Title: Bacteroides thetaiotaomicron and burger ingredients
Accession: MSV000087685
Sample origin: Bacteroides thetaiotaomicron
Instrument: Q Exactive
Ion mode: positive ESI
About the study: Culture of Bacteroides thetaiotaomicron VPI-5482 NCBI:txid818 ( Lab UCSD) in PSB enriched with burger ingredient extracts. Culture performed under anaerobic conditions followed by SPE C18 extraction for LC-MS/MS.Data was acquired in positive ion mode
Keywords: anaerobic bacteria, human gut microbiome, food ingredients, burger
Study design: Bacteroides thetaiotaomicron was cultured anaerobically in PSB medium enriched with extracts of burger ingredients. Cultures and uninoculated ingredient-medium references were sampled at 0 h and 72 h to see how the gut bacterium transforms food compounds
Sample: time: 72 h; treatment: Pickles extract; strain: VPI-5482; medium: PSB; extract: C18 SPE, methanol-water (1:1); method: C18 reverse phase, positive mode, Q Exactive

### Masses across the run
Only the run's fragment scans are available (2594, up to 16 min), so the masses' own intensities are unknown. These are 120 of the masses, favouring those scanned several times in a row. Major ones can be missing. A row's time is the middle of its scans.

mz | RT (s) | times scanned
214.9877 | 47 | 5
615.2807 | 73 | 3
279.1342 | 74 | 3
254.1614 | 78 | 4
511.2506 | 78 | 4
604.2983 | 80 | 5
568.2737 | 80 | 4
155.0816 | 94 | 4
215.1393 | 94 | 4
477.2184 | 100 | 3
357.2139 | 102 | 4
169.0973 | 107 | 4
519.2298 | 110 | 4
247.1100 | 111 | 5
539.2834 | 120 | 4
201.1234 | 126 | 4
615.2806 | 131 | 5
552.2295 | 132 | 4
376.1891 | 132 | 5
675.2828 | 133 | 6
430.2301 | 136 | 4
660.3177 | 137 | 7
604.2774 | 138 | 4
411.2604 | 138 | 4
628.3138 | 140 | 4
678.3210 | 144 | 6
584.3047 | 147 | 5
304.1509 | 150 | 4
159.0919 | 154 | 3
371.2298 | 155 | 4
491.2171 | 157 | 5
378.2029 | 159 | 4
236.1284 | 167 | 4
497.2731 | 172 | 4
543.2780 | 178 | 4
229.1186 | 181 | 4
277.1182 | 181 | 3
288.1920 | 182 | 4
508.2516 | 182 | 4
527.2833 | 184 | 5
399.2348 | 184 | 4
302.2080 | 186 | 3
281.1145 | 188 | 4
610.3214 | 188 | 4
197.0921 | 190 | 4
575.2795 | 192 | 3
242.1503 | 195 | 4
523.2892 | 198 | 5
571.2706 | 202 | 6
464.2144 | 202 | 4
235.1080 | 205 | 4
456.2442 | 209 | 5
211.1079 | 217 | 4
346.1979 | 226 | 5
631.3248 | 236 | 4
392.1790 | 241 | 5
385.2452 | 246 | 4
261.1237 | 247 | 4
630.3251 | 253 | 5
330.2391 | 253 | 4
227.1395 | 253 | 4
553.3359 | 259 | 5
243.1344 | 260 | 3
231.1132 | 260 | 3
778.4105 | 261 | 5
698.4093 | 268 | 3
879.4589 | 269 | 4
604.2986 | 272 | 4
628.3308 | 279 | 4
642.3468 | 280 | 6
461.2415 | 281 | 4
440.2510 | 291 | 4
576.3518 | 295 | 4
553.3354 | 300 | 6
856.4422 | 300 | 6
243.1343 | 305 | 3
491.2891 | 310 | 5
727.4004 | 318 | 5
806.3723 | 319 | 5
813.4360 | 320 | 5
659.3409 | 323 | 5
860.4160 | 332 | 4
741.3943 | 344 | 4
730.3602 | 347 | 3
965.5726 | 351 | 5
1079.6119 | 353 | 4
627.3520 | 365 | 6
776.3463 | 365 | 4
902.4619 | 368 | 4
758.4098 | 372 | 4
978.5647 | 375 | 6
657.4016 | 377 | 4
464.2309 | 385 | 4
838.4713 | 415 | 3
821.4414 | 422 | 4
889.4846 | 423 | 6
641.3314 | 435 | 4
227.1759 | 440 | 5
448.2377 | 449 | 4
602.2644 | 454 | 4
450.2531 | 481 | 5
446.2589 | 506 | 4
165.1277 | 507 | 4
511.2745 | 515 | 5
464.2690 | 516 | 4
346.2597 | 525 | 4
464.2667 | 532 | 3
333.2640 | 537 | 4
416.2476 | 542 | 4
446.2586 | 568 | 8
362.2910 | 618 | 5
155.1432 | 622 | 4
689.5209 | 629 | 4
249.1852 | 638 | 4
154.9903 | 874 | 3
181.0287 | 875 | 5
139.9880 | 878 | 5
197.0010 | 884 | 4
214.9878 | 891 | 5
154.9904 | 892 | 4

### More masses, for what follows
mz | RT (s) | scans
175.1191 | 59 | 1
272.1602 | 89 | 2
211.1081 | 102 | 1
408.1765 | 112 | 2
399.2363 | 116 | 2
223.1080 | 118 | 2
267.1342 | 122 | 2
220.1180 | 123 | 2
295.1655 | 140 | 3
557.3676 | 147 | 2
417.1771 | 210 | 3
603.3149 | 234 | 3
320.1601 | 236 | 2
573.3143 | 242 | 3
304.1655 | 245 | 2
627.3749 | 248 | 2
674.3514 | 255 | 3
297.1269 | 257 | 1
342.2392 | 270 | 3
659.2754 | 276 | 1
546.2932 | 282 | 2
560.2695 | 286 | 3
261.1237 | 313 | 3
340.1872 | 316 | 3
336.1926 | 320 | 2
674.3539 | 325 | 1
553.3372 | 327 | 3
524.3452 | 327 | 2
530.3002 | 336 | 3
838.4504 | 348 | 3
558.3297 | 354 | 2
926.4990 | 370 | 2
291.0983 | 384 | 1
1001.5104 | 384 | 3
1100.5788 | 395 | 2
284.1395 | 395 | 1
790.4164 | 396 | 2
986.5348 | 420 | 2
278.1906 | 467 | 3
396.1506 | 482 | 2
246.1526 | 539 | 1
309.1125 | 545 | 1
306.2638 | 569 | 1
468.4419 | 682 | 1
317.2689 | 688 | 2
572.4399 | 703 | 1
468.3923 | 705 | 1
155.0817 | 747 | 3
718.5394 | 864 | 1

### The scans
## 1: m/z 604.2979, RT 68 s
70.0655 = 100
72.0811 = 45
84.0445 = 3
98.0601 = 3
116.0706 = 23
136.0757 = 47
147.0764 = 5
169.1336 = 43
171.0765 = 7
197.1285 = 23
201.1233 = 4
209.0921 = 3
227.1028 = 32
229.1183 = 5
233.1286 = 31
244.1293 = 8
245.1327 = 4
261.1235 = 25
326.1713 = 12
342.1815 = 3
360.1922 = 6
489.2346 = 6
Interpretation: Tentatively beta-casochemotide-1, CC(C)C(NC(=O)C1CCCN1C(=O)C(N)Cc1ccc(O)cc1)C(=O)NC(CCC(=O)O)C(=O)N1CCCC1C(=O)O or a related isomer (C29H41N5O9, [M+H]+).
Annotated peaks:
  489.2346 C24H33N4O7+
  360.1922 C19H26N3O4+
  326.1713 C15H24N3O5+
  261.1235 C14H17N2O3+
  244.1293 C10H18N3O4+
  233.1286 C13H17N2O2+
  229.1183 C10H17N2O4+
  227.1028 C10H15N2O4+
  201.1233 C9H17N2O3+
  197.1285 C10H17N2O2+
  171.0765 C7H11N2O3+
  169.1336 C9H17N2O+
  147.0764 C5H11N2O3+
  136.0757 C8H10NO+
  116.0706 C5H10NO2+
  72.0811 C4H10N+
  70.0655 C4H8N+
Ranked candidates for C29H41N5O9 [M+H]+:
  beta-casochemotide-1, CC(C)C(NC(=O)C1CCCN1C(=O)C(N)Cc1ccc(O)cc1)C(=O)NC(CCC(=O)O)C(=O)N1CCCC1C(=O)O 0.45
  other 0.55

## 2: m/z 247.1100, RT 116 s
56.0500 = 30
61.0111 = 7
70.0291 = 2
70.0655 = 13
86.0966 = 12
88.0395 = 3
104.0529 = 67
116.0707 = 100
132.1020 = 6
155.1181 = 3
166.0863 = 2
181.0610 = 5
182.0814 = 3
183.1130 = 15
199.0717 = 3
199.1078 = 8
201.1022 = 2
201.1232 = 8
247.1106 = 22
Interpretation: [M+H]+ of C10H18N2O3S; probably Methionylproline, CSCCC(N)C(=O)N1CCCC1C(=O)O or a near isomer.
Annotated peaks:
  247.1106 precursor
  201.1232 C9H17N2O3+ (loss of CH2S)
  199.1078 C9H15N2O3+ (loss of CH4S)
  183.1130 C9H15N2O2+ (loss of CH4OS)
  132.1020 C6H14NO2+
  116.0707 C5H10NO2+
  104.0529 C4H10NS+
  86.0966 C5H12N+
  70.0655 C4H8N+
  61.0111 C2H5S+
  56.0500 C3H6N+

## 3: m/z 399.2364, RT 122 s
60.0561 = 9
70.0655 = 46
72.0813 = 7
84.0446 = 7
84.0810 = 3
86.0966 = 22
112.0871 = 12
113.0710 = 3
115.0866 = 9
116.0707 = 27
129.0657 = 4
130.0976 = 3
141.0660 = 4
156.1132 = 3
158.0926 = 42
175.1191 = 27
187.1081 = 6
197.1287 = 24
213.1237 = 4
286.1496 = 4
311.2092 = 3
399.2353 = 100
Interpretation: [M+H]+ of Pyroglutamylisoleucylarginine (C17H30N6O5); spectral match. CCC(C)C(NC(=O)C1CCC(=O)N1)C(=O)NC(CCCN=C(N)N)C(=O)O No standard was run, so an isomer is possible.
Annotated peaks:
  399.2353 precursor
  311.2092 C15H27N4O3+ (loss of C2H4N2O2)
  197.1287 C10H17N2O2+
  175.1191 C6H15N4O2+
  158.0926 C6H12N3O2+
  156.1132 C7H14N3O+
  141.0660 C6H9N2O2+
  130.0976 C5H12N3O+
  129.0657 C5H9N2O2+
  116.0707 C5H10NO2+
  115.0866 C5H11N2O+
  113.0710 C5H9N2O+
  112.0871 C5H10N3+
  86.0966 C5H12N+
  84.0810 C5H10N+
  84.0446 C4H6NO+
  72.0813 C4H10N+
  70.0655 C4H8N+

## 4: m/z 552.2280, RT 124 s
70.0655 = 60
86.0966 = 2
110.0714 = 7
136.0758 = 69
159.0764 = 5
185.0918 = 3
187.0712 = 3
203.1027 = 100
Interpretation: Tentatively CC(NC(=O)C(N)CC(=O)O)C(=O)NC(Cc1ccc(O)cc1)C(=O)N1CCCC1C(=O)NC(CO)C(=O)O or a related isomer (C24H33N5O10, [M+H]+). Likely class: Polypeptides.
Annotated peaks:
  203.1027 C8H15N2O4+
  159.0764 C6H11N2O3+
  136.0758 C8H10NO+
  110.0714 C5H8N3+
  70.0655 C4H8N+
Ranked candidates for C24H33N5O10 [M+H]+:
  CC(NC(=O)C(N)CC(=O)O)C(=O)NC(Cc1ccc(O)cc1)C(=O)N1CCCC1C(=O)NC(CO)C(=O)O 0.24
  NCC(=O)NC(CCC(=O)O)C(=O)NC(Cc1ccc(O)cc1)C(=O)N1CCCC1C(=O)NC(CO)C(=O)O (in silico) 0.03
  other 0.73

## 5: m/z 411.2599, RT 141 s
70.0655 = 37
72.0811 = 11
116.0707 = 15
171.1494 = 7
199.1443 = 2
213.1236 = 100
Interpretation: [M+H]+ of C20H34N4O5; probably CC(C)C(N)C(=O)NC(C(=O)N1CCCC1C(=O)N1CCCC1C(=O)O)C(C)C or a near isomer.
Annotated peaks:
  213.1236 C10H17N2O3+
  171.1494 C9H19N2O+
  116.0707 C5H10NO2+
  72.0811 C4H10N+
  70.0655 C4H8N+

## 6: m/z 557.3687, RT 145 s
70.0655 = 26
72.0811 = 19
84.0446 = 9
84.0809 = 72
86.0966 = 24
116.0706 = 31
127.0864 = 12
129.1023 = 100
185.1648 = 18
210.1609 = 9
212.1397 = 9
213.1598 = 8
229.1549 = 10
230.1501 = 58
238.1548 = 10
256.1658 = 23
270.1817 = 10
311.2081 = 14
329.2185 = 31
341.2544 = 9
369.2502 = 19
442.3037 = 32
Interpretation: Tentatively CCC(C)C(NC(=O)C(NC(=O)C(CCCCN)NC(=O)C(N)C(C)O)C(C)C)C(=O)N1CCCC1C(=O)O or a related isomer (C26H48N6O7, [M+H]+).
Annotated peaks:
  442.3037 C21H40N5O5+
  369.2502 C18H33N4O4+
  341.2544 C17H33N4O3+
  329.2185 C15H29N4O4+
  311.2081 C15H27N4O3+
  270.1817 C13H24N3O3+
  256.1658 C12H22N3O3+
  238.1548 C12H20N3O2+
  230.1501 C10H20N3O3+
  229.1549 C11H21N2O3+
  213.1598 C11H21N2O2+
  212.1397 C10H18N3O2+
  210.1609 C11H20N3O+
  185.1648 C10H21N2O+
  129.1023 C6H13N2O+
  127.0864 C6H11N2O+
  116.0706 C5H10NO2+
  86.0966 C5H12N+
  84.0809 C5H10N+
  84.0446 C4H6NO+
  72.0811 C4H10N+
  70.0655 C4H8N+
Ranked candidates for C26H48N6O7 [M+H]+:
  CCC(C)C(NC(=O)C(NC(=O)C(CCCCN)NC(=O)C(N)C(C)O)C(C)C)C(=O)N1CCCC1C(=O)O 0.14
  other 0.86

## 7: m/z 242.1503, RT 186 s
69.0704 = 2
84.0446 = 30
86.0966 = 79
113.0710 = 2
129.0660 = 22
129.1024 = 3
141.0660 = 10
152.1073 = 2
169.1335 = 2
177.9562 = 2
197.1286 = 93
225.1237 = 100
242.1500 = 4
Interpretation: Tentatively CC(C)CC1NC(=O)C(CCC(N)=O)NC1=O or a related isomer (C11H19N3O3, [M+H]+).
Annotated peaks:
  242.1500 precursor
  225.1237 C11H17N2O3+ (loss of NH3)
  197.1286 C10H17N2O2+ (loss of CH3NO)
  141.0660 C6H9N2O2+
  129.0660 C5H9N2O2+
  86.0966 C5H12N+
  84.0446 C4H6NO+

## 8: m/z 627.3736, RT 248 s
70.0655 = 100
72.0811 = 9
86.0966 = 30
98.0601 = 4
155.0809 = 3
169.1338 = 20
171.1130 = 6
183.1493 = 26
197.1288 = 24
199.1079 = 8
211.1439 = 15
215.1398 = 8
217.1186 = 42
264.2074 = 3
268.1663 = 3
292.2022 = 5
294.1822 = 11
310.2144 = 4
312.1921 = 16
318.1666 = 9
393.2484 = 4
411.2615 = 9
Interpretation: Tentatively CCC(C)C(NC(=O)C1CCCN1C(=O)C(N)C(C)C)C(=O)NC(C(=O)N1CCCC1C(=O)NC(C(=O)O)C(C)O)C(C)O or a related isomer (C29H50N6O9, [M+H]+).
Annotated peaks:
  411.2615 C20H35N4O5+
  318.1666 C13H24N3O6+
  312.1921 C15H26N3O4+
  294.1822 C15H24N3O3+
  292.2022 C16H26N3O2+
  217.1186 C9H17N2O4+
  215.1398 C10H19N2O3+
  211.1439 C11H19N2O2+
  199.1079 C9H15N2O3+
  197.1288 C10H17N2O2+
  183.1493 C10H19N2O+
  171.1130 C8H15N2O2+
  169.1338 C9H17N2O+
  86.0966 C5H12N+
  72.0811 C4H10N+
  70.0655 C4H8N+
Ranked candidates for C29H50N6O9 [M+H]+:
  CCC(C)C(NC(=O)C1CCCN1C(=O)C(N)C(C)C)C(=O)NC(C(=O)N1CCCC1C(=O)NC(C(=O)O)C(C)O)C(C)O 0.12
  CC(C)CC(NC(=O)C1CCCN1C(=O)C(N)C(C)C)C(=O)NC(C(=O)N1CCCC1C(=O)NC(C(=O)O)C(C)O)C(C)O (in silico) 0.03
  other 0.85

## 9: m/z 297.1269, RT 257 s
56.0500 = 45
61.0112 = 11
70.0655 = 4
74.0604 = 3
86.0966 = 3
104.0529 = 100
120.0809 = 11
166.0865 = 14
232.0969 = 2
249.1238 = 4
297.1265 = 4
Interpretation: [M+H]+ of H-Met-Phe-OH (C14H20N2O3S); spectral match. CSCCC(N)C(=O)NC(Cc1ccccc1)C(=O)O.
Annotated peaks:
  297.1265 precursor
  249.1238 C13H17N2O3+ (loss of CH4S)
  232.0969 C13H14NO3+
  166.0865 C9H12NO2+ (*NC(Cc1ccccc1)C(=O)O)
  120.0809 C8H10N+ phenylalanine immonium
  104.0529 C4H10NS+ (*C(N)CCSC)
  86.0966 C5H12N+
  74.0604 C3H8NO+
  70.0655 C4H8N+
  61.0112 C2H5S+
  56.0500 C3H6N+

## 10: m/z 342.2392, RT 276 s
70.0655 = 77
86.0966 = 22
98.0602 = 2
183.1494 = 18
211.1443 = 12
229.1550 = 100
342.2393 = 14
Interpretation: [M+H]+, C17H31N3O4, CCC(C)C(N)C(=O)N1CCCC1C(=O)NC(C(=O)O)C(C)CC, diprotin A [level 2] Stereochemistry is not determined.
Annotated peaks:
  342.2393 precursor
  229.1550 C11H21N2O3+
  211.1443 C11H19N2O2+
  183.1494 C10H19N2O+
  98.0602 C5H8NO+
  86.0966 C5H12N+
  70.0655 C4H8N+

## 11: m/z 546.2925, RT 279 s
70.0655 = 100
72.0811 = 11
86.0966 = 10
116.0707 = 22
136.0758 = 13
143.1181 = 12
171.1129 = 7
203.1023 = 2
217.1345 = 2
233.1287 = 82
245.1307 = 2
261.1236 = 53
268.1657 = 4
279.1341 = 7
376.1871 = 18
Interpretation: Tentatively CC(N)C(=O)NC(C(=O)N1CCCC1C(=O)NC(Cc1ccc(O)cc1)C(=O)N1CCCC1C(=O)O)C(C)C or a related isomer (C27H39N5O7, [M+H]+).
Annotated peaks:
  376.1871 C19H26N3O5+
  279.1341 C14H19N2O4+
  268.1657 C13H22N3O3+
  261.1236 C14H17N2O3+
  233.1287 C13H17N2O2+
  171.1129 C8H15N2O2+
  143.1181 C7H15N2O+
  136.0758 C8H10NO+
  116.0707 C5H10NO2+
  86.0966 C5H12N+
  72.0811 C4H10N+
  70.0655 C4H8N+

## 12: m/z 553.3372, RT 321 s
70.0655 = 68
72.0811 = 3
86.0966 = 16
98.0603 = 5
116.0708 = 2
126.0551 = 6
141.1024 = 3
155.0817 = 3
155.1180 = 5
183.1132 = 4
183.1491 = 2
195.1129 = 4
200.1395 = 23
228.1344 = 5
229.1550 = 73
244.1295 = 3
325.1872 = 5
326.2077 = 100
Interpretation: Tentatively CCC(C)C(NC(=O)C(N)CC(N)=O)C(=O)N1CCCC1C(=O)N1CCCC1C(=O)NC(CC(C)C)C(=O)O or a related isomer (C26H44N6O7, [M+H]+). A better scan would help confirm this.
Annotated peaks:
  326.2077 C16H28N3O4+
  325.1872 C15H25N4O4+
  229.1550 C11H21N2O3+
  228.1344 C10H18N3O3+
  200.1395 C9H18N3O2+
  195.1129 C10H15N2O2+
  155.1180 C8H15N2O+
  126.0551 C6H8NO2+
  98.0603 C5H8NO+
  86.0966 C5H12N+
  70.0655 C4H8N+
Ranked candidates for C26H44N6O7 [M+H]+:
  CCC(C)C(NC(=O)C(N)CC(N)=O)C(=O)N1CCCC1C(=O)N1CCCC1C(=O)NC(CC(C)C)C(=O)O 0.28
  CCC(C)C(NC(=O)C1CCCN1C(=O)C1CCCN1C(=O)C(NC(=O)C(N)CC(N)=O)C(C)CC)C(=O)O (in silico) 0.08
  other 0.64

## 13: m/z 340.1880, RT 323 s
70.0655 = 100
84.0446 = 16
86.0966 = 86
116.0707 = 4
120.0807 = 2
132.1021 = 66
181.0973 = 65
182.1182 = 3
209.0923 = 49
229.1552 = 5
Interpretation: Tentatively CCC(C)C(NC(=O)C1CCC(=O)N1)C(=O)N1CCCC1C(=O)O or a related isomer (C16H25N3O5, [M+H]+).
Annotated peaks:
  229.1552 C11H21N2O3+
  209.0923 C10H13N2O3+
  181.0973 C9H13N2O2+
  132.1021 C6H14NO2+
  86.0966 C5H12N+
  84.0446 C4H6NO+
  70.0655 C4H8N+
Ranked candidates for C16H25N3O5 [M+H]+:
  CCC(C)C(NC(=O)C1CCC(=O)N1)C(=O)N1CCCC1C(=O)O 0.06
  CC(C)CC(NC(=O)C1CCCN1C(=O)C1CCC(=O)N1)C(=O)O (in silico) 0.03
  CCC(C)C(NC(=O)C1CCCN1C(=O)C1CCC(=O)N1)C(=O)O (in silico) 0.03
  other 0.88

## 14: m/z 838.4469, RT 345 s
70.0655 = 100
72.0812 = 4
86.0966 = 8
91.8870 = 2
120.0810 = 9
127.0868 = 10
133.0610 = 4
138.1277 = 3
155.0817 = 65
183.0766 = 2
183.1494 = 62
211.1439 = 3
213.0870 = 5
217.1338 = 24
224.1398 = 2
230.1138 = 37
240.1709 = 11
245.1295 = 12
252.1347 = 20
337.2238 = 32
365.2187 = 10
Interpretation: Tentatively CCC(C)C(NC(=O)C1CCCN1C(=O)CNC(=O)C1CCCN1C(=O)C(Cc1ccccc1)NC(=O)C1CCCN1)C(=O)N1CCCC1C(=O)NC(CC(N)=O)C(=O)O or a related isomer (C41H59N9O10, [M+H]+). Likely class: Peptidomimetics.
Annotated peaks:
  252.1347 C12H18N3O3+
  245.1295 C14H17N2O2+
  240.1709 C12H22N3O2+
  230.1138 C9H16N3O4+
  217.1338 C13H17N2O+
  213.0870 C9H13N2O4+
  183.1494 C10H19N2O+
  155.0817 C7H11N2O2+
  127.0868 C6H11N2O+
  120.0810 C8H10N+
  86.0966 C5H12N+
  70.0655 C4H8N+
Ranked candidates for C41H59N9O10 [M+H]+:
  CCC(C)C(NC(=O)C1CCCN1C(=O)CNC(=O)C1CCCN1C(=O)C(Cc1ccccc1)NC(=O)C1CCCN1)C(=O)N1CCCC1C(=O)NC(CC(N)=O)C(=O)O 0.42
  CC(C)CC(NC(=O)C1CCCN1C(=O)CNC(=O)C1CCCN1C(=O)C(Cc1ccccc1)NC(=O)C1CCCN1)C(=O)N1CCCC1C(=O)NC(CC(N)=O)C(=O)O (in silico) 0.03
  other 0.55

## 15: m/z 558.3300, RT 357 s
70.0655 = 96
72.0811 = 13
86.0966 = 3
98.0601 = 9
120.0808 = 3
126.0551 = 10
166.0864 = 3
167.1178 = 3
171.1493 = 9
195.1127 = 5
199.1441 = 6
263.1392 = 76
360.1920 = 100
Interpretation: [M+H]+ of C29H43N5O6; probably CC(C)C(N)C(=O)NC(C(=O)N1CCCC1C(=O)N1CCCC1C(=O)NC(Cc1ccccc1)C(=O)O)C(C)C or a near isomer.
Annotated peaks:
  360.1920 C19H26N3O4+
  263.1392 C14H19N2O3+
  199.1441 C10H19N2O2+
  195.1127 C10H15N2O2+
  171.1493 C9H19N2O+
  126.0551 C6H8NO2+
  98.0601 C5H8NO+
  72.0811 C4H10N+
  70.0655 C4H8N+

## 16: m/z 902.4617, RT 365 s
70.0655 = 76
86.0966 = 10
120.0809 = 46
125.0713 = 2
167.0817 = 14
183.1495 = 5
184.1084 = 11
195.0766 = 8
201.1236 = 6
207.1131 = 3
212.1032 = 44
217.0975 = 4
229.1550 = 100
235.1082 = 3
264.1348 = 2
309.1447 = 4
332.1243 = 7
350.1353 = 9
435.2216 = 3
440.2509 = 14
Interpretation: Tentatively CCC(C)C(NC(=O)C1CCCN1C(=O)C(CC(N)=O)NC(=O)C1CCCN1C(=O)C(NC(=O)C(CC(=O)O)NC(=O)C(CO)NC(=O)C(N)Cc1ccccc1)C(C)CC)C(=O)O or a related isomer (C42H63N9O13, [M+H]+). Likely class: Peptidomimetics.
Annotated peaks:
  332.1243 C16H18N3O5+
  229.1550 C11H21N2O3+
  217.0975 C12H13N2O2+
  212.1032 C9H14N3O3+
  201.1236 C9H17N2O3+
  195.0766 C9H11N2O3+
  184.1084 C8H14N3O2+
  183.1495 C10H19N2O+
  167.0817 C8H11N2O2+
  120.0809 C8H10N+
  86.0966 C5H12N+
  70.0655 C4H8N+
Ranked candidates for C42H63N9O13 [M+H]+:
  CCC(C)C(NC(=O)C1CCCN1C(=O)C(CC(N)=O)NC(=O)C1CCCN1C(=O)C(NC(=O)C(CC(=O)O)NC(=O)C(CO)NC(=O)C(N)Cc1ccccc1)C(C)CC)C(=O)O 0.28
  CCC(C)C(NC(=O)C(CC(=O)O)NC(=O)C(CO)NC(=O)C(N)Cc1ccccc1)C(=O)N1CCCC1C(=O)NC(CC(N)=O)C(=O)N1CCCC1C(=O)NC(CC(C)C)C(=O)O (in silico) 0.03
  other 0.69

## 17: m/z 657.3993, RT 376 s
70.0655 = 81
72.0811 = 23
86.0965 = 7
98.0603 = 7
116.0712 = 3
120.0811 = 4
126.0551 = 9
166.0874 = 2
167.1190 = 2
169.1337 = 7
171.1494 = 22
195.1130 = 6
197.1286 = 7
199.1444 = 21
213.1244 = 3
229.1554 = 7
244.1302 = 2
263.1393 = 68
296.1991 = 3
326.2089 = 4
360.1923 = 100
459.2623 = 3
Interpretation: Tentatively CC(C)C(N)C(=O)NC(C(=O)NC(C(=O)N1CCCC1C(=O)N1CCCC1C(=O)NC(Cc1ccccc1)C(=O)O)C(C)C)C(C)C or a related isomer (C34H52N6O7, [M+H]+).
Annotated peaks:
  360.1923 C19H26N3O4+
  263.1393 C14H19N2O3+
  229.1554 C11H21N2O3+
  199.1444 C10H19N2O2+
  197.1286 C10H17N2O2+
  195.1130 C10H15N2O2+
  171.1494 C9H19N2O+
  169.1337 C9H17N2O+
  126.0551 C6H8NO2+
  120.0811 C8H10N+
  98.0603 C5H8NO+
  86.0965 C5H12N+
  72.0811 C4H10N+
  70.0655 C4H8N+

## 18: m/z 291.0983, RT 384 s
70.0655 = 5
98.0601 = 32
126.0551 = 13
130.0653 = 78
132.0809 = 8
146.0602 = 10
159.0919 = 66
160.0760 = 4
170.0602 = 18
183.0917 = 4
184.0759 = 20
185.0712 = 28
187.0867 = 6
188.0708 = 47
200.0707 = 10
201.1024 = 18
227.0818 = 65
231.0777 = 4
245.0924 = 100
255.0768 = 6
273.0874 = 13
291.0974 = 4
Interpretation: Tentatively Malonyltryptophan, O=C(O)CC(=O)NC(Cc1c[nH]c2ccccc12)C(=O)O (C14H14N2O5, [M+H]+).
Annotated peaks:
  291.0974 precursor
  273.0874 C14H13N2O4+ (loss of H2O)
  255.0768 C14H11N2O3+ (loss of 2 H2O)
  245.0924 C13H13N2O3+ (loss of CH2O2)
  227.0818 C13H11N2O2+ (loss of CH2O2 + H2O)
  201.1024 C12H13N2O+ (loss of C2H2O4)
  200.0707 C12H10NO2+ (loss of C2H5NO3)
  188.0708 C11H10NO2+
  187.0867 C11H11N2O+
  185.0712 C11H9N2O+
  184.0759 C12H10NO+
  170.0602 C11H8NO+
  160.0760 C10H10NO+
  159.0919 C10H11N2+
  146.0602 C9H8NO+
  132.0809 C9H10N+
  130.0653 C9H8N+
  126.0551 C6H8NO2+
  98.0601 C5H8NO+
  70.0655 C4H8N+
Ranked candidates for C14H14N2O5 [M+H]+:
  Malonyltryptophan, O=C(O)CC(=O)NC(Cc1c[nH]c2ccccc12)C(=O)O 0.67
  other 0.33

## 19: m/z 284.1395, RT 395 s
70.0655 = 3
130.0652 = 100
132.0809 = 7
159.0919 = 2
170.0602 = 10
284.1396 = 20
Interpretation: [M+H]+ of cyclo(L-Trp-L-Pro) (C16H17N3O2); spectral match. O=C1NC(Cc2c[nH]c3ccccc23)C(=O)N2CCCC12 Regioisomers cannot be ruled out by MS2.
Annotated peaks:
  284.1396 precursor
  170.0602 C11H8NO+
  159.0919 C10H11N2+ tryptophan immonium
  132.0809 C9H10N+ (*Cc1c[nH]c2ccccc12)
  130.0652 C9H8N+ indolylmethyl (quinolinium)
  70.0655 C4H8N+ pyrrolinium (proline/pyrrolidine immonium)

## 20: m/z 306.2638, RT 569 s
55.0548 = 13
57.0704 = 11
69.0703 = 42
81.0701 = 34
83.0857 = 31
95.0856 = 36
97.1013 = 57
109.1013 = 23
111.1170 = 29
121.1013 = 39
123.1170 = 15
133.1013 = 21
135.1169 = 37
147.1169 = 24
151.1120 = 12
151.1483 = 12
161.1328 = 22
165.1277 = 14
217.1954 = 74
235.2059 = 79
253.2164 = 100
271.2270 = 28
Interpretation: Tentatively 8,16-dihydroxyhexadecanoic acid, O=C(O)CCCCCCC(O)CCCCCCCCO or a related isomer (C16H32O4, [M+NH4]+).
Annotated peaks:
  271.2270 C16H31O3+ (loss of H2O + NH3)
  253.2164 C16H29O2+ (loss of 2 H2O + NH3)
  235.2059 C16H27O+
  217.1954 C16H25+
  165.1277 C11H17O+
  161.1328 C12H17+
  151.1483 C11H19+
  151.1120 C10H15O+
  147.1169 C11H15+
  135.1169 C10H15+
  133.1013 C10H13+
  123.1170 C9H15+
  121.1013 C9H13+
  111.1170 C8H15+
  109.1013 C8H13+
  97.1013 C7H13+
  95.0856 C7H11+
  83.0857 C6H11+
  81.0701 C6H9+
  69.0703 C5H9+
  57.0704 C4H9+
  55.0548 C4H7+

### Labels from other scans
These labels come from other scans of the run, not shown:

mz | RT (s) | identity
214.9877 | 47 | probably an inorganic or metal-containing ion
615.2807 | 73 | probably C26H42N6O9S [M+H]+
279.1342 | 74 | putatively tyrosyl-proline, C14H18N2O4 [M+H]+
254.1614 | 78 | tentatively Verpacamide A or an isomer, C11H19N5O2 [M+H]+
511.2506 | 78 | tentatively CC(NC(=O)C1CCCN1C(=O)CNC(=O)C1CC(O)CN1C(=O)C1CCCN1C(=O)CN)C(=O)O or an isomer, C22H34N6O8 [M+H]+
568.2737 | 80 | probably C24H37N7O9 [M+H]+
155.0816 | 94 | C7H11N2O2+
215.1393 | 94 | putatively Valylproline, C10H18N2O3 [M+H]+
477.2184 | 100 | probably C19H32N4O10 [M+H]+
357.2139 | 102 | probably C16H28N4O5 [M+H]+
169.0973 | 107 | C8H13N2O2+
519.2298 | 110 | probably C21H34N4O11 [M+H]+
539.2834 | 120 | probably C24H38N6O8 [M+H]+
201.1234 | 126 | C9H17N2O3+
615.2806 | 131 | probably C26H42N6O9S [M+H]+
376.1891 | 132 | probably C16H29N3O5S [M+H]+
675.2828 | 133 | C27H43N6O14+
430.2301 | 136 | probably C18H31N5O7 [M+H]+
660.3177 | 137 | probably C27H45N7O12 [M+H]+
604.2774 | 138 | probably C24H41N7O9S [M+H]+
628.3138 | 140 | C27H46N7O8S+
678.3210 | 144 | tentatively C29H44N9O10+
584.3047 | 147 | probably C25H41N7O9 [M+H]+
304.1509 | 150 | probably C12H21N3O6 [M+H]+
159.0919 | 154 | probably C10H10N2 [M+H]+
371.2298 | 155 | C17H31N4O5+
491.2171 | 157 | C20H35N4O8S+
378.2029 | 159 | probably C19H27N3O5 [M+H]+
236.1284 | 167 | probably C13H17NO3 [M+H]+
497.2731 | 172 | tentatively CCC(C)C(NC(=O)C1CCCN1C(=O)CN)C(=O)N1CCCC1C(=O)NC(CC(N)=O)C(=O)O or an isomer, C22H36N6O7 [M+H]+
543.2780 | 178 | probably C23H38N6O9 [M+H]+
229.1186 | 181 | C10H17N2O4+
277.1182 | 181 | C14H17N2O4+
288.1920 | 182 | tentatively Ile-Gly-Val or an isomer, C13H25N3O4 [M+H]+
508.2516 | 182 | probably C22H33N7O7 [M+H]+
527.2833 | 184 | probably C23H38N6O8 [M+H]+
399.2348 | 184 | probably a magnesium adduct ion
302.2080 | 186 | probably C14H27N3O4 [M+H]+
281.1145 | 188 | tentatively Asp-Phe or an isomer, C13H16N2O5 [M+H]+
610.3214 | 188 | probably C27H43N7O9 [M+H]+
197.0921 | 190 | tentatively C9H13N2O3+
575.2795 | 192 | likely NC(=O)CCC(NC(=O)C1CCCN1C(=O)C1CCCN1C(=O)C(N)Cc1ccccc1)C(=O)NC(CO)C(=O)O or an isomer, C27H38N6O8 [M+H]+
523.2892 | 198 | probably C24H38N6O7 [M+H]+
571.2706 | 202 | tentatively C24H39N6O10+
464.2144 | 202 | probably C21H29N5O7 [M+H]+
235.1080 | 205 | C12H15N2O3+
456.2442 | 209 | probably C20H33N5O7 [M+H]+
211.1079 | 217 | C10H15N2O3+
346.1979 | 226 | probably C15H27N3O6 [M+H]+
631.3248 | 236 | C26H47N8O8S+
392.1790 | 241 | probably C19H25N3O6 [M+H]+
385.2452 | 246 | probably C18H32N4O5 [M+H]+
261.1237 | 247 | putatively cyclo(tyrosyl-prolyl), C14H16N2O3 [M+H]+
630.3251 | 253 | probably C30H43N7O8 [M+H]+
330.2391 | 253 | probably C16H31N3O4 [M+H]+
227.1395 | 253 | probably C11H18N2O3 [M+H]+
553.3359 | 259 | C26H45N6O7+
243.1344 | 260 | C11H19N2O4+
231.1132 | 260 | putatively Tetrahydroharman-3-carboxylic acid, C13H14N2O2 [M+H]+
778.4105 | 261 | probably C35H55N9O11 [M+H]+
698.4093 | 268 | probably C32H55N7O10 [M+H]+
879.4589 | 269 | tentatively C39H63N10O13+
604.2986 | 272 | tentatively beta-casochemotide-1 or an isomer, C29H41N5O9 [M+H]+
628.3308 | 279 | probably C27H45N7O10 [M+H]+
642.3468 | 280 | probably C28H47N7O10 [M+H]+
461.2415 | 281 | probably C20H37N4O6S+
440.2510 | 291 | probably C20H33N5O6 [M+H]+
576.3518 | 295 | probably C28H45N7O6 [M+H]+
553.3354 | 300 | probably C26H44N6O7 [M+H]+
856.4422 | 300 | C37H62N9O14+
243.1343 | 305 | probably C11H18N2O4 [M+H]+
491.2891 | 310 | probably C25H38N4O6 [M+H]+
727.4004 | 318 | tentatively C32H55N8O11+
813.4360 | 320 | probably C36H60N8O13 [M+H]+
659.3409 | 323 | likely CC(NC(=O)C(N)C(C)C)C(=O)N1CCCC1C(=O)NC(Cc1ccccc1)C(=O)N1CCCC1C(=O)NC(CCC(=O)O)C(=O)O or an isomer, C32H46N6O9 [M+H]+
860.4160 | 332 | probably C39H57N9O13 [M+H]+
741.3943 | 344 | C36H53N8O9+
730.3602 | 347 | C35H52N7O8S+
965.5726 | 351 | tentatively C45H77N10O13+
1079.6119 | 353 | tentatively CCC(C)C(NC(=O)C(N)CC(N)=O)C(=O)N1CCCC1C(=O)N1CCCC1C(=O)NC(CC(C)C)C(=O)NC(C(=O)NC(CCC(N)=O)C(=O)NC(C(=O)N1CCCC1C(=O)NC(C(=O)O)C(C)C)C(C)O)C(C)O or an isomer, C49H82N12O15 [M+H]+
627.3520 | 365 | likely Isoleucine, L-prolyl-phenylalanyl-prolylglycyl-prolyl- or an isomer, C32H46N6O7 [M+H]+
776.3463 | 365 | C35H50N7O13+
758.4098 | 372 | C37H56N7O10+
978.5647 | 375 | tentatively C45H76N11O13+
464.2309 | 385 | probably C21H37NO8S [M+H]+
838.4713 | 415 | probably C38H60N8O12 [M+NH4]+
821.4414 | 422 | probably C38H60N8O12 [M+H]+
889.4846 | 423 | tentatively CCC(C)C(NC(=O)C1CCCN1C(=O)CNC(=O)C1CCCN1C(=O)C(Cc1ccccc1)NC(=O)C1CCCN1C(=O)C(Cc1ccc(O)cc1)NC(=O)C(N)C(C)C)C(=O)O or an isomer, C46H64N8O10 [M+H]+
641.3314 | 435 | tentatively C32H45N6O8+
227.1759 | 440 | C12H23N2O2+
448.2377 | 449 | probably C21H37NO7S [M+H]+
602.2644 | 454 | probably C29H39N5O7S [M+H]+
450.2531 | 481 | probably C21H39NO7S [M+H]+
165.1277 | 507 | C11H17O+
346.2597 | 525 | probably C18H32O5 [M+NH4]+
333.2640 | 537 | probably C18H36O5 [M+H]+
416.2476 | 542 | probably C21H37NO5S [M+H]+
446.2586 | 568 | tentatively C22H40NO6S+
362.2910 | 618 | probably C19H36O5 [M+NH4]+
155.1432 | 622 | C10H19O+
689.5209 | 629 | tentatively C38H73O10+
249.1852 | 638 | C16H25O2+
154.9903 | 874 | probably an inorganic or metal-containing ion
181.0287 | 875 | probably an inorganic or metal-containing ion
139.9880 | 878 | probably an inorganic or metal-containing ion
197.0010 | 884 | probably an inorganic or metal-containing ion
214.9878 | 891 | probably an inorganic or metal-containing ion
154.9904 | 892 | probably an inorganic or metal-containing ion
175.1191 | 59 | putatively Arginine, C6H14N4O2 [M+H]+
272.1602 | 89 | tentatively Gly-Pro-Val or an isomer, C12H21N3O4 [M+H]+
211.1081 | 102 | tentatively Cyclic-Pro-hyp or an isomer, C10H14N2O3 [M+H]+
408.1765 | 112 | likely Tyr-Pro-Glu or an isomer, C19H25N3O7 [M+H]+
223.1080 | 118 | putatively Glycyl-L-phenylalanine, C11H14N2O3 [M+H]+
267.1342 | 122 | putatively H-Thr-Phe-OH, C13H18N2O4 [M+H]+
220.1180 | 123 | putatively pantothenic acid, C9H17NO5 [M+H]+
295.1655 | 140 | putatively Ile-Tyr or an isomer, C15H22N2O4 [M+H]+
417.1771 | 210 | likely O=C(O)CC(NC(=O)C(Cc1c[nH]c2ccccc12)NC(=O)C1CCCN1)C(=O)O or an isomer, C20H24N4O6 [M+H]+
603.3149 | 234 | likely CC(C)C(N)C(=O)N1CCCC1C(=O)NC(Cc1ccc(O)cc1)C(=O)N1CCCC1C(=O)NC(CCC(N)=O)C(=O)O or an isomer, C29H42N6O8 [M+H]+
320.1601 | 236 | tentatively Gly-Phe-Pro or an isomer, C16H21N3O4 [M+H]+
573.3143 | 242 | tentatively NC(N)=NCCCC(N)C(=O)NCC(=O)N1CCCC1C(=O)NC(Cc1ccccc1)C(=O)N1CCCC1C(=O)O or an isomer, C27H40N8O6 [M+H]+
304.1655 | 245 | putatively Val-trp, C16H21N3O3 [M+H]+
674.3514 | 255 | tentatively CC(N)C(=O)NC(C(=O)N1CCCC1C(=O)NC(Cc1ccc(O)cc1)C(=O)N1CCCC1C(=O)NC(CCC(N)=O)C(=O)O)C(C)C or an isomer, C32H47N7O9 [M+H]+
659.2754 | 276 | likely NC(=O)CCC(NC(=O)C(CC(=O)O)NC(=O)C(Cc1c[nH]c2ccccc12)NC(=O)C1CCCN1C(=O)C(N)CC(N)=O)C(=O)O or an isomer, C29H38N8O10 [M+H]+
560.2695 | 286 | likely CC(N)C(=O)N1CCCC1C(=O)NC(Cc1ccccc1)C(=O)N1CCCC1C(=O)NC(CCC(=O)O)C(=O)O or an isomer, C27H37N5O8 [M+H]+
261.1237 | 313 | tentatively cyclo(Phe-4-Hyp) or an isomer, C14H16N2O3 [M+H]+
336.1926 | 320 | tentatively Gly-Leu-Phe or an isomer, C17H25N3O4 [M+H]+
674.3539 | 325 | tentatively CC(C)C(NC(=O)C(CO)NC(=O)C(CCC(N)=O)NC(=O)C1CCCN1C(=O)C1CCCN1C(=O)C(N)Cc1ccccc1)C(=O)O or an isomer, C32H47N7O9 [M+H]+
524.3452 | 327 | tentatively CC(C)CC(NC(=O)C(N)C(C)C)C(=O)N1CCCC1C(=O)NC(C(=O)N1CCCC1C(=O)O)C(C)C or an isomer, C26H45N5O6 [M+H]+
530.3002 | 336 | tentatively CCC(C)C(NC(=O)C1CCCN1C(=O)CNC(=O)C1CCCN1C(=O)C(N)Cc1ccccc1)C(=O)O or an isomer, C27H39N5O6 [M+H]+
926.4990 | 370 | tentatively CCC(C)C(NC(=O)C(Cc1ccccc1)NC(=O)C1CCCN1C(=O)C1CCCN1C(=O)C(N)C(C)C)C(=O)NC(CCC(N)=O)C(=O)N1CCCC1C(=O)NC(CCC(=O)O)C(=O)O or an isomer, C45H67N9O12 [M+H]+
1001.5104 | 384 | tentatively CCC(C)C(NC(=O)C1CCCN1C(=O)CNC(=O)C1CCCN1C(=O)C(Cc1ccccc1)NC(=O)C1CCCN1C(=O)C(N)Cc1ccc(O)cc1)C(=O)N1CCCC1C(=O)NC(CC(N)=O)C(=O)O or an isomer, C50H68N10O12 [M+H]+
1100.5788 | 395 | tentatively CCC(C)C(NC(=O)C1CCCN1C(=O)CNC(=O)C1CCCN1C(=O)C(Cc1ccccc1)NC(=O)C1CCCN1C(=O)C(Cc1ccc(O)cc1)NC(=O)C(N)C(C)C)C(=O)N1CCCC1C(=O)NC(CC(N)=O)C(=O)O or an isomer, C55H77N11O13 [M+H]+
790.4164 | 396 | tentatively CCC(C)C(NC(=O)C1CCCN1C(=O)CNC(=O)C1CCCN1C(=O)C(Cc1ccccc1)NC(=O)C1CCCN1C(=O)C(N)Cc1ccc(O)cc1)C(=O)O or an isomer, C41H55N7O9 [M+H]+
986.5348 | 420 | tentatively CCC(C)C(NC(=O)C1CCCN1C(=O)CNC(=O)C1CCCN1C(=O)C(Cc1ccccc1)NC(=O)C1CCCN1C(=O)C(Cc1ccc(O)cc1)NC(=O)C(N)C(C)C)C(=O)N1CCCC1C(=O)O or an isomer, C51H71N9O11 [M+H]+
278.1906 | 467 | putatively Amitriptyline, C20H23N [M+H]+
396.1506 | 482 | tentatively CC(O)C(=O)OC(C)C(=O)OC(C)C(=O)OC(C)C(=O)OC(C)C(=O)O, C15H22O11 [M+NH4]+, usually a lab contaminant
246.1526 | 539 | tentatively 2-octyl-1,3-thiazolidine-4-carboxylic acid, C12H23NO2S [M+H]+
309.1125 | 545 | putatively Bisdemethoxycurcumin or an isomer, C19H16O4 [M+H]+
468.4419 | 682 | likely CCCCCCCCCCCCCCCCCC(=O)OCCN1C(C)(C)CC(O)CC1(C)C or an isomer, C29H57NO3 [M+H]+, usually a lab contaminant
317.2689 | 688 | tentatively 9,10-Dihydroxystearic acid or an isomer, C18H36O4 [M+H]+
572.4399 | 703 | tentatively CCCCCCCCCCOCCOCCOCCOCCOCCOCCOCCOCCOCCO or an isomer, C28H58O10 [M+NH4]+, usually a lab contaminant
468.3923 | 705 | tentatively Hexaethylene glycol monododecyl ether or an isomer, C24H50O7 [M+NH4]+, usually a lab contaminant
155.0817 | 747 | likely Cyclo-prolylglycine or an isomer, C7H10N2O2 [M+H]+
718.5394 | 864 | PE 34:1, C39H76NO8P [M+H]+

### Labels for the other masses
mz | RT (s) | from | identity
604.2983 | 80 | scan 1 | tentatively beta-casochemotide-1 or an isomer, C29H41N5O9 [M+H]+
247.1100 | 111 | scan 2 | likely Methionylproline or an isomer, C10H18N2O3S [M+H]+
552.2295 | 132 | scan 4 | tentatively CC(NC(=O)C(N)CC(=O)O)C(=O)NC(Cc1ccc(O)cc1)C(=O)N1CCCC1C(=O)NC(CO)C(=O)O or an isomer, C24H33N5O10 [M+H]+
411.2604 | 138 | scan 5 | likely CC(C)C(N)C(=O)NC(C(=O)N1CCCC1C(=O)N1CCCC1C(=O)O)C(C)C or an isomer, C20H34N4O5 [M+H]+
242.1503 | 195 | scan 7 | tentatively CC(C)CC1NC(=O)C(CCC(N)=O)NC1=O or an isomer, C11H19N3O3 [M+H]+
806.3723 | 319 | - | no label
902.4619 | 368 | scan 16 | tentatively CCC(C)C(NC(=O)C1CCCN1C(=O)C(CC(N)=O)NC(=O)C1CCCN1C(=O)C(NC(=O)C(CC(=O)O)NC(=O)C(CO)NC(=O)C(N)Cc1ccccc1)C(C)CC)C(=O)O or an isomer, C42H63N9O13 [M+H]+
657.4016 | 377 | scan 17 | tentatively CC(C)C(N)C(=O)NC(C(=O)NC(C(=O)N1CCCC1C(=O)N1CCCC1C(=O)NC(Cc1ccccc1)C(=O)O)C(C)C)C(C)C or an isomer, C34H52N6O7 [M+H]+
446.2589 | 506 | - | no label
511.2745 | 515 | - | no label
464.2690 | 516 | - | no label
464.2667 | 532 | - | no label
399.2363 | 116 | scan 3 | putatively Pyroglutamylisoleucylarginine or an isomer, C17H30N6O5 [M+H]+
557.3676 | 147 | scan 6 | tentatively CCC(C)C(NC(=O)C(NC(=O)C(CCCCN)NC(=O)C(N)C(C)O)C(C)C)C(=O)N1CCCC1C(=O)O or an isomer, C26H48N6O7 [M+H]+
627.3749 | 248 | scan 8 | tentatively CCC(C)C(NC(=O)C1CCCN1C(=O)C(N)C(C)C)C(=O)NC(C(=O)N1CCCC1C(=O)NC(C(=O)O)C(C)O)C(C)O or an isomer, C29H50N6O9 [M+H]+
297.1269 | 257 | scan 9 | putatively H-Met-Phe-OH, C14H20N2O3S [M+H]+
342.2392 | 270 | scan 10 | putatively diprotin A or an isomer, C17H31N3O4 [M+H]+
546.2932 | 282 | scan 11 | tentatively CC(N)C(=O)NC(C(=O)N1CCCC1C(=O)NC(Cc1ccc(O)cc1)C(=O)N1CCCC1C(=O)O)C(C)C or an isomer, C27H39N5O7 [M+H]+
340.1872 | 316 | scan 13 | tentatively CCC(C)C(NC(=O)C1CCC(=O)N1)C(=O)N1CCCC1C(=O)O or an isomer, C16H25N3O5 [M+H]+
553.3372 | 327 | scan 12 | tentatively CCC(C)C(NC(=O)C(N)CC(N)=O)C(=O)N1CCCC1C(=O)N1CCCC1C(=O)NC(CC(C)C)C(=O)O or an isomer, C26H44N6O7 [M+H]+
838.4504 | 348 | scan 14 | tentatively CCC(C)C(NC(=O)C1CCCN1C(=O)CNC(=O)C1CCCN1C(=O)C(Cc1ccccc1)NC(=O)C1CCCN1)C(=O)N1CCCC1C(=O)NC(CC(N)=O)C(=O)O or an isomer, C41H59N9O10 [M+H]+
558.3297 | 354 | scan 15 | likely CC(C)C(N)C(=O)NC(C(=O)N1CCCC1C(=O)N1CCCC1C(=O)NC(Cc1ccccc1)C(=O)O)C(C)C or an isomer, C29H43N5O6 [M+H]+
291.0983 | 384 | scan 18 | tentatively Malonyltryptophan, C14H14N2O5 [M+H]+
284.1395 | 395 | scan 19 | putatively cyclo(L-Trp-L-Pro), C16H17N3O2 [M+H]+
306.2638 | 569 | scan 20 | tentatively 8,16-dihydroxyhexadecanoic acid or an isomer, C16H32O4 [M+NH4]+

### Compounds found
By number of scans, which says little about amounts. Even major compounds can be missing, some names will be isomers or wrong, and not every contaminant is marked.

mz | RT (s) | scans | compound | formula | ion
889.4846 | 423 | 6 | tentatively CCC(C)C(NC(=O)C1CCCN1C(=O)CNC(=O)C1CCCN1C(=O)C(Cc1ccccc1)NC(=O)C1CCCN1C(=O)C(Cc1ccc(O)cc1)NC(=O)C(N)C(C)C)C(=O)O or an isomer | C46H64N8O10 | [M+H]+
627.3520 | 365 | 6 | likely Isoleucine, L-prolyl-phenylalanyl-prolylglycyl-prolyl- or an isomer | C32H46N6O7 | [M+H]+
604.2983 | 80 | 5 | tentatively beta-casochemotide-1 or an isomer | C29H41N5O9 | [M+H]+
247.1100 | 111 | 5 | likely Methionylproline or an isomer | C10H18N2O3S | [M+H]+
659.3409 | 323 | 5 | likely CC(NC(=O)C(N)C(C)C)C(=O)N1CCCC1C(=O)NC(Cc1ccccc1)C(=O)N1CCCC1C(=O)NC(CCC(=O)O)C(=O)O or an isomer | C32H46N6O9 | [M+H]+
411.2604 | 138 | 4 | likely CC(C)C(N)C(=O)NC(C(=O)N1CCCC1C(=O)N1CCCC1C(=O)O)C(C)C or an isomer | C20H34N4O5 | [M+H]+
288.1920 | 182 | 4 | tentatively Ile-Gly-Val or an isomer | C13H25N3O4 | [M+H]+
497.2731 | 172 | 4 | tentatively CCC(C)C(NC(=O)C1CCCN1C(=O)CN)C(=O)N1CCCC1C(=O)NC(CC(N)=O)C(=O)O or an isomer | C22H36N6O7 | [M+H]+
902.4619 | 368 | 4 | tentatively CCC(C)C(NC(=O)C1CCCN1C(=O)C(CC(N)=O)NC(=O)C1CCCN1C(=O)C(NC(=O)C(CC(=O)O)NC(=O)C(CO)NC(=O)C(N)Cc1ccccc1)C(C)CC)C(=O)O or an isomer | C42H63N9O13 | [M+H]+
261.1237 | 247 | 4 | putatively cyclo(tyrosyl-prolyl) | C14H16N2O3 | [M+H]+
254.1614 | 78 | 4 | tentatively Verpacamide A or an isomer | C11H19N5O2 | [M+H]+
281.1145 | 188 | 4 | tentatively Asp-Phe or an isomer | C13H16N2O5 | [M+H]+
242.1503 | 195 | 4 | tentatively CC(C)CC1NC(=O)C(CCC(N)=O)NC1=O or an isomer | C11H19N3O3 | [M+H]+
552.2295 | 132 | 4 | tentatively CC(NC(=O)C(N)CC(=O)O)C(=O)NC(Cc1ccc(O)cc1)C(=O)N1CCCC1C(=O)NC(CO)C(=O)O or an isomer | C24H33N5O10 | [M+H]+
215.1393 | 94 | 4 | putatively Valylproline | C10H18N2O3 | [M+H]+
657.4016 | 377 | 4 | tentatively CC(C)C(N)C(=O)NC(C(=O)NC(C(=O)N1CCCC1C(=O)N1CCCC1C(=O)NC(Cc1ccccc1)C(=O)O)C(C)C)C(C)C or an isomer | C34H52N6O7 | [M+H]+
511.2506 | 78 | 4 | tentatively CC(NC(=O)C1CCCN1C(=O)CNC(=O)C1CC(O)CN1C(=O)C1CCCN1C(=O)CN)C(=O)O or an isomer | C22H34N6O8 | [M+H]+
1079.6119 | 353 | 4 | tentatively CCC(C)C(NC(=O)C(N)CC(N)=O)C(=O)N1CCCC1C(=O)N1CCCC1C(=O)NC(CC(C)C)C(=O)NC(C(=O)NC(CCC(N)=O)C(=O)NC(C(=O)N1CCCC1C(=O)NC(C(=O)O)C(C)C)C(C)O)C(C)O or an isomer | C49H82N12O15 | [M+H]+
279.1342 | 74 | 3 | putatively tyrosyl-proline | C14H18N2O4 | [M+H]+
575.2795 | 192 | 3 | likely NC(=O)CCC(NC(=O)C1CCCN1C(=O)C1CCCN1C(=O)C(N)Cc1ccccc1)C(=O)NC(CO)C(=O)O or an isomer | C27H38N6O8 | [M+H]+
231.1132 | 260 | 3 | putatively Tetrahydroharman-3-carboxylic acid | C13H14N2O2 | [M+H]+
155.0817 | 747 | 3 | likely Cyclo-prolylglycine or an isomer | C7H10N2O2 | [M+H]+
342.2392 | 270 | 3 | putatively diprotin A or an isomer | C17H31N3O4 | [M+H]+
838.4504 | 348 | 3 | tentatively CCC(C)C(NC(=O)C1CCCN1C(=O)CNC(=O)C1CCCN1C(=O)C(Cc1ccccc1)NC(=O)C1CCCN1)C(=O)N1CCCC1C(=O)NC(CC(N)=O)C(=O)O or an isomer | C41H59N9O10 | [M+H]+
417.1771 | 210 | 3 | likely O=C(O)CC(NC(=O)C(Cc1c[nH]c2ccccc12)NC(=O)C1CCCN1)C(=O)O or an isomer | C20H24N4O6 | [M+H]+
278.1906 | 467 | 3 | putatively Amitriptyline | C20H23N | [M+H]+
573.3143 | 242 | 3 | tentatively NC(N)=NCCCC(N)C(=O)NCC(=O)N1CCCC1C(=O)NC(Cc1ccccc1)C(=O)N1CCCC1C(=O)O or an isomer | C27H40N8O6 | [M+H]+
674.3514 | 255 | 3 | tentatively CC(N)C(=O)NC(C(=O)N1CCCC1C(=O)NC(Cc1ccc(O)cc1)C(=O)N1CCCC1C(=O)NC(CCC(N)=O)C(=O)O)C(C)C or an isomer | C32H47N7O9 | [M+H]+
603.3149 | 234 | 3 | likely CC(C)C(N)C(=O)N1CCCC1C(=O)NC(Cc1ccc(O)cc1)C(=O)N1CCCC1C(=O)NC(CCC(N)=O)C(=O)O or an isomer | C29H42N6O8 | [M+H]+
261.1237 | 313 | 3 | tentatively cyclo(Phe-4-Hyp) or an isomer | C14H16N2O3 | [M+H]+
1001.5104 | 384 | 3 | tentatively CCC(C)C(NC(=O)C1CCCN1C(=O)CNC(=O)C1CCCN1C(=O)C(Cc1ccccc1)NC(=O)C1CCCN1C(=O)C(N)Cc1ccc(O)cc1)C(=O)N1CCCC1C(=O)NC(CC(N)=O)C(=O)O or an isomer | C50H68N10O12 | [M+H]+
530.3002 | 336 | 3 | tentatively CCC(C)C(NC(=O)C1CCCN1C(=O)CNC(=O)C1CCCN1C(=O)C(N)Cc1ccccc1)C(=O)O or an isomer | C27H39N5O6 | [M+H]+
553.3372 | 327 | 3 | tentatively CCC(C)C(NC(=O)C(N)CC(N)=O)C(=O)N1CCCC1C(=O)N1CCCC1C(=O)NC(CC(C)C)C(=O)O or an isomer | C26H44N6O7 | [M+H]+
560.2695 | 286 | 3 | likely CC(N)C(=O)N1CCCC1C(=O)NC(Cc1ccccc1)C(=O)N1CCCC1C(=O)NC(CCC(=O)O)C(=O)O or an isomer | C27H37N5O8 | [M+H]+
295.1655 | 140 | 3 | putatively Ile-Tyr or an isomer | C15H22N2O4 | [M+H]+
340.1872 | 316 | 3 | tentatively CCC(C)C(NC(=O)C1CCC(=O)N1)C(=O)N1CCCC1C(=O)O or an isomer | C16H25N3O5 | [M+H]+
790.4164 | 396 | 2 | tentatively CCC(C)C(NC(=O)C1CCCN1C(=O)CNC(=O)C1CCCN1C(=O)C(Cc1ccccc1)NC(=O)C1CCCN1C(=O)C(N)Cc1ccc(O)cc1)C(=O)O or an isomer | C41H55N7O9 | [M+H]+
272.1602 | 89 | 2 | tentatively Gly-Pro-Val or an isomer | C12H21N3O4 | [M+H]+
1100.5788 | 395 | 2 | tentatively CCC(C)C(NC(=O)C1CCCN1C(=O)CNC(=O)C1CCCN1C(=O)C(Cc1ccccc1)NC(=O)C1CCCN1C(=O)C(Cc1ccc(O)cc1)NC(=O)C(N)C(C)C)C(=O)N1CCCC1C(=O)NC(CC(N)=O)C(=O)O or an isomer | C55H77N11O13 | [M+H]+
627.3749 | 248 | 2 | tentatively CCC(C)C(NC(=O)C1CCCN1C(=O)C(N)C(C)C)C(=O)NC(C(=O)N1CCCC1C(=O)NC(C(=O)O)C(C)O)C(C)O or an isomer | C29H50N6O9 | [M+H]+
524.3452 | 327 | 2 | tentatively CC(C)CC(NC(=O)C(N)C(C)C)C(=O)N1CCCC1C(=O)NC(C(=O)N1CCCC1C(=O)O)C(C)C or an isomer | C26H45N5O6 | [M+H]+
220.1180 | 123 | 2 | putatively pantothenic acid | C9H17NO5 | [M+H]+
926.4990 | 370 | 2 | tentatively CCC(C)C(NC(=O)C(Cc1ccccc1)NC(=O)C1CCCN1C(=O)C1CCCN1C(=O)C(N)C(C)C)C(=O)NC(CCC(N)=O)C(=O)N1CCCC1C(=O)NC(CCC(=O)O)C(=O)O or an isomer | C45H67N9O12 | [M+H]+
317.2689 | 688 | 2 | tentatively 9,10-Dihydroxystearic acid or an isomer | C18H36O4 | [M+H]+
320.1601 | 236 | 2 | tentatively Gly-Phe-Pro or an isomer | C16H21N3O4 | [M+H]+
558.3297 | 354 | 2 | likely CC(C)C(N)C(=O)NC(C(=O)N1CCCC1C(=O)N1CCCC1C(=O)NC(Cc1ccccc1)C(=O)O)C(C)C or an isomer | C29H43N5O6 | [M+H]+
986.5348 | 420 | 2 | tentatively CCC(C)C(NC(=O)C1CCCN1C(=O)CNC(=O)C1CCCN1C(=O)C(Cc1ccccc1)NC(=O)C1CCCN1C(=O)C(Cc1ccc(O)cc1)NC(=O)C(N)C(C)C)C(=O)N1CCCC1C(=O)O or an isomer | C51H71N9O11 | [M+H]+
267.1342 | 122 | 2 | putatively H-Thr-Phe-OH | C13H18N2O4 | [M+H]+
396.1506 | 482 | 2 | tentatively CC(O)C(=O)OC(C)C(=O)OC(C)C(=O)OC(C)C(=O)OC(C)C(=O)O, usually a lab contaminant | C15H22O11 | [M+NH4]+
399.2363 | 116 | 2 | putatively Pyroglutamylisoleucylarginine or an isomer | C17H30N6O5 | [M+H]+
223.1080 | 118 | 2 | putatively Glycyl-L-phenylalanine | C11H14N2O3 | [M+H]+
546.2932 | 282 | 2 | tentatively CC(N)C(=O)NC(C(=O)N1CCCC1C(=O)NC(Cc1ccc(O)cc1)C(=O)N1CCCC1C(=O)O)C(C)C or an isomer | C27H39N5O7 | [M+H]+
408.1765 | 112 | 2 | likely Tyr-Pro-Glu or an isomer | C19H25N3O7 | [M+H]+
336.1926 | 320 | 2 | tentatively Gly-Leu-Phe or an isomer | C17H25N3O4 | [M+H]+
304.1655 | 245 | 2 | putatively Val-trp | C16H21N3O3 | [M+H]+
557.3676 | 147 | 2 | tentatively CCC(C)C(NC(=O)C(NC(=O)C(CCCCN)NC(=O)C(N)C(C)O)C(C)C)C(=O)N1CCCC1C(=O)O or an isomer | C26H48N6O7 | [M+H]+
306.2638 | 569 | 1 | tentatively 8,16-dihydroxyhexadecanoic acid or an isomer | C16H32O4 | [M+NH4]+
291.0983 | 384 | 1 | tentatively Malonyltryptophan | C14H14N2O5 | [M+H]+
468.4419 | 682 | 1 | likely CCCCCCCCCCCCCCCCCC(=O)OCCN1C(C)(C)CC(O)CC1(C)C or an isomer, usually a lab contaminant | C29H57NO3 | [M+H]+
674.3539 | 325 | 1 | tentatively CC(C)C(NC(=O)C(CO)NC(=O)C(CCC(N)=O)NC(=O)C1CCCN1C(=O)C1CCCN1C(=O)C(N)Cc1ccccc1)C(=O)O or an isomer | C32H47N7O9 | [M+H]+
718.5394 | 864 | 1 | PE 34:1 | C39H76NO8P | [M+H]+
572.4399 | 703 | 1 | tentatively CCCCCCCCCCOCCOCCOCCOCCOCCOCCOCCOCCOCCO or an isomer, usually a lab contaminant | C28H58O10 | [M+NH4]+
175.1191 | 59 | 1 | putatively Arginine | C6H14N4O2 | [M+H]+
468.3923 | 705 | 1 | tentatively Hexaethylene glycol monododecyl ether or an isomer, usually a lab contaminant | C24H50O7 | [M+NH4]+
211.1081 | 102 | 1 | tentatively Cyclic-Pro-hyp or an isomer | C10H14N2O3 | [M+H]+
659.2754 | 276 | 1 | likely NC(=O)CCC(NC(=O)C(CC(=O)O)NC(=O)C(Cc1c[nH]c2ccccc12)NC(=O)C1CCCN1C(=O)C(N)CC(N)=O)C(=O)O or an isomer | C29H38N8O10 | [M+H]+
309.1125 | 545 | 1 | putatively Bisdemethoxycurcumin or an isomer | C19H16O4 | [M+H]+
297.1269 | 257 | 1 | putatively H-Met-Phe-OH | C14H20N2O3S | [M+H]+
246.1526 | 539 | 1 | tentatively 2-octyl-1,3-thiazolidine-4-carboxylic acid | C12H23NO2S | [M+H]+
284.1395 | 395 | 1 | putatively cyclo(L-Trp-L-Pro) | C16H17N3O2 | [M+H]+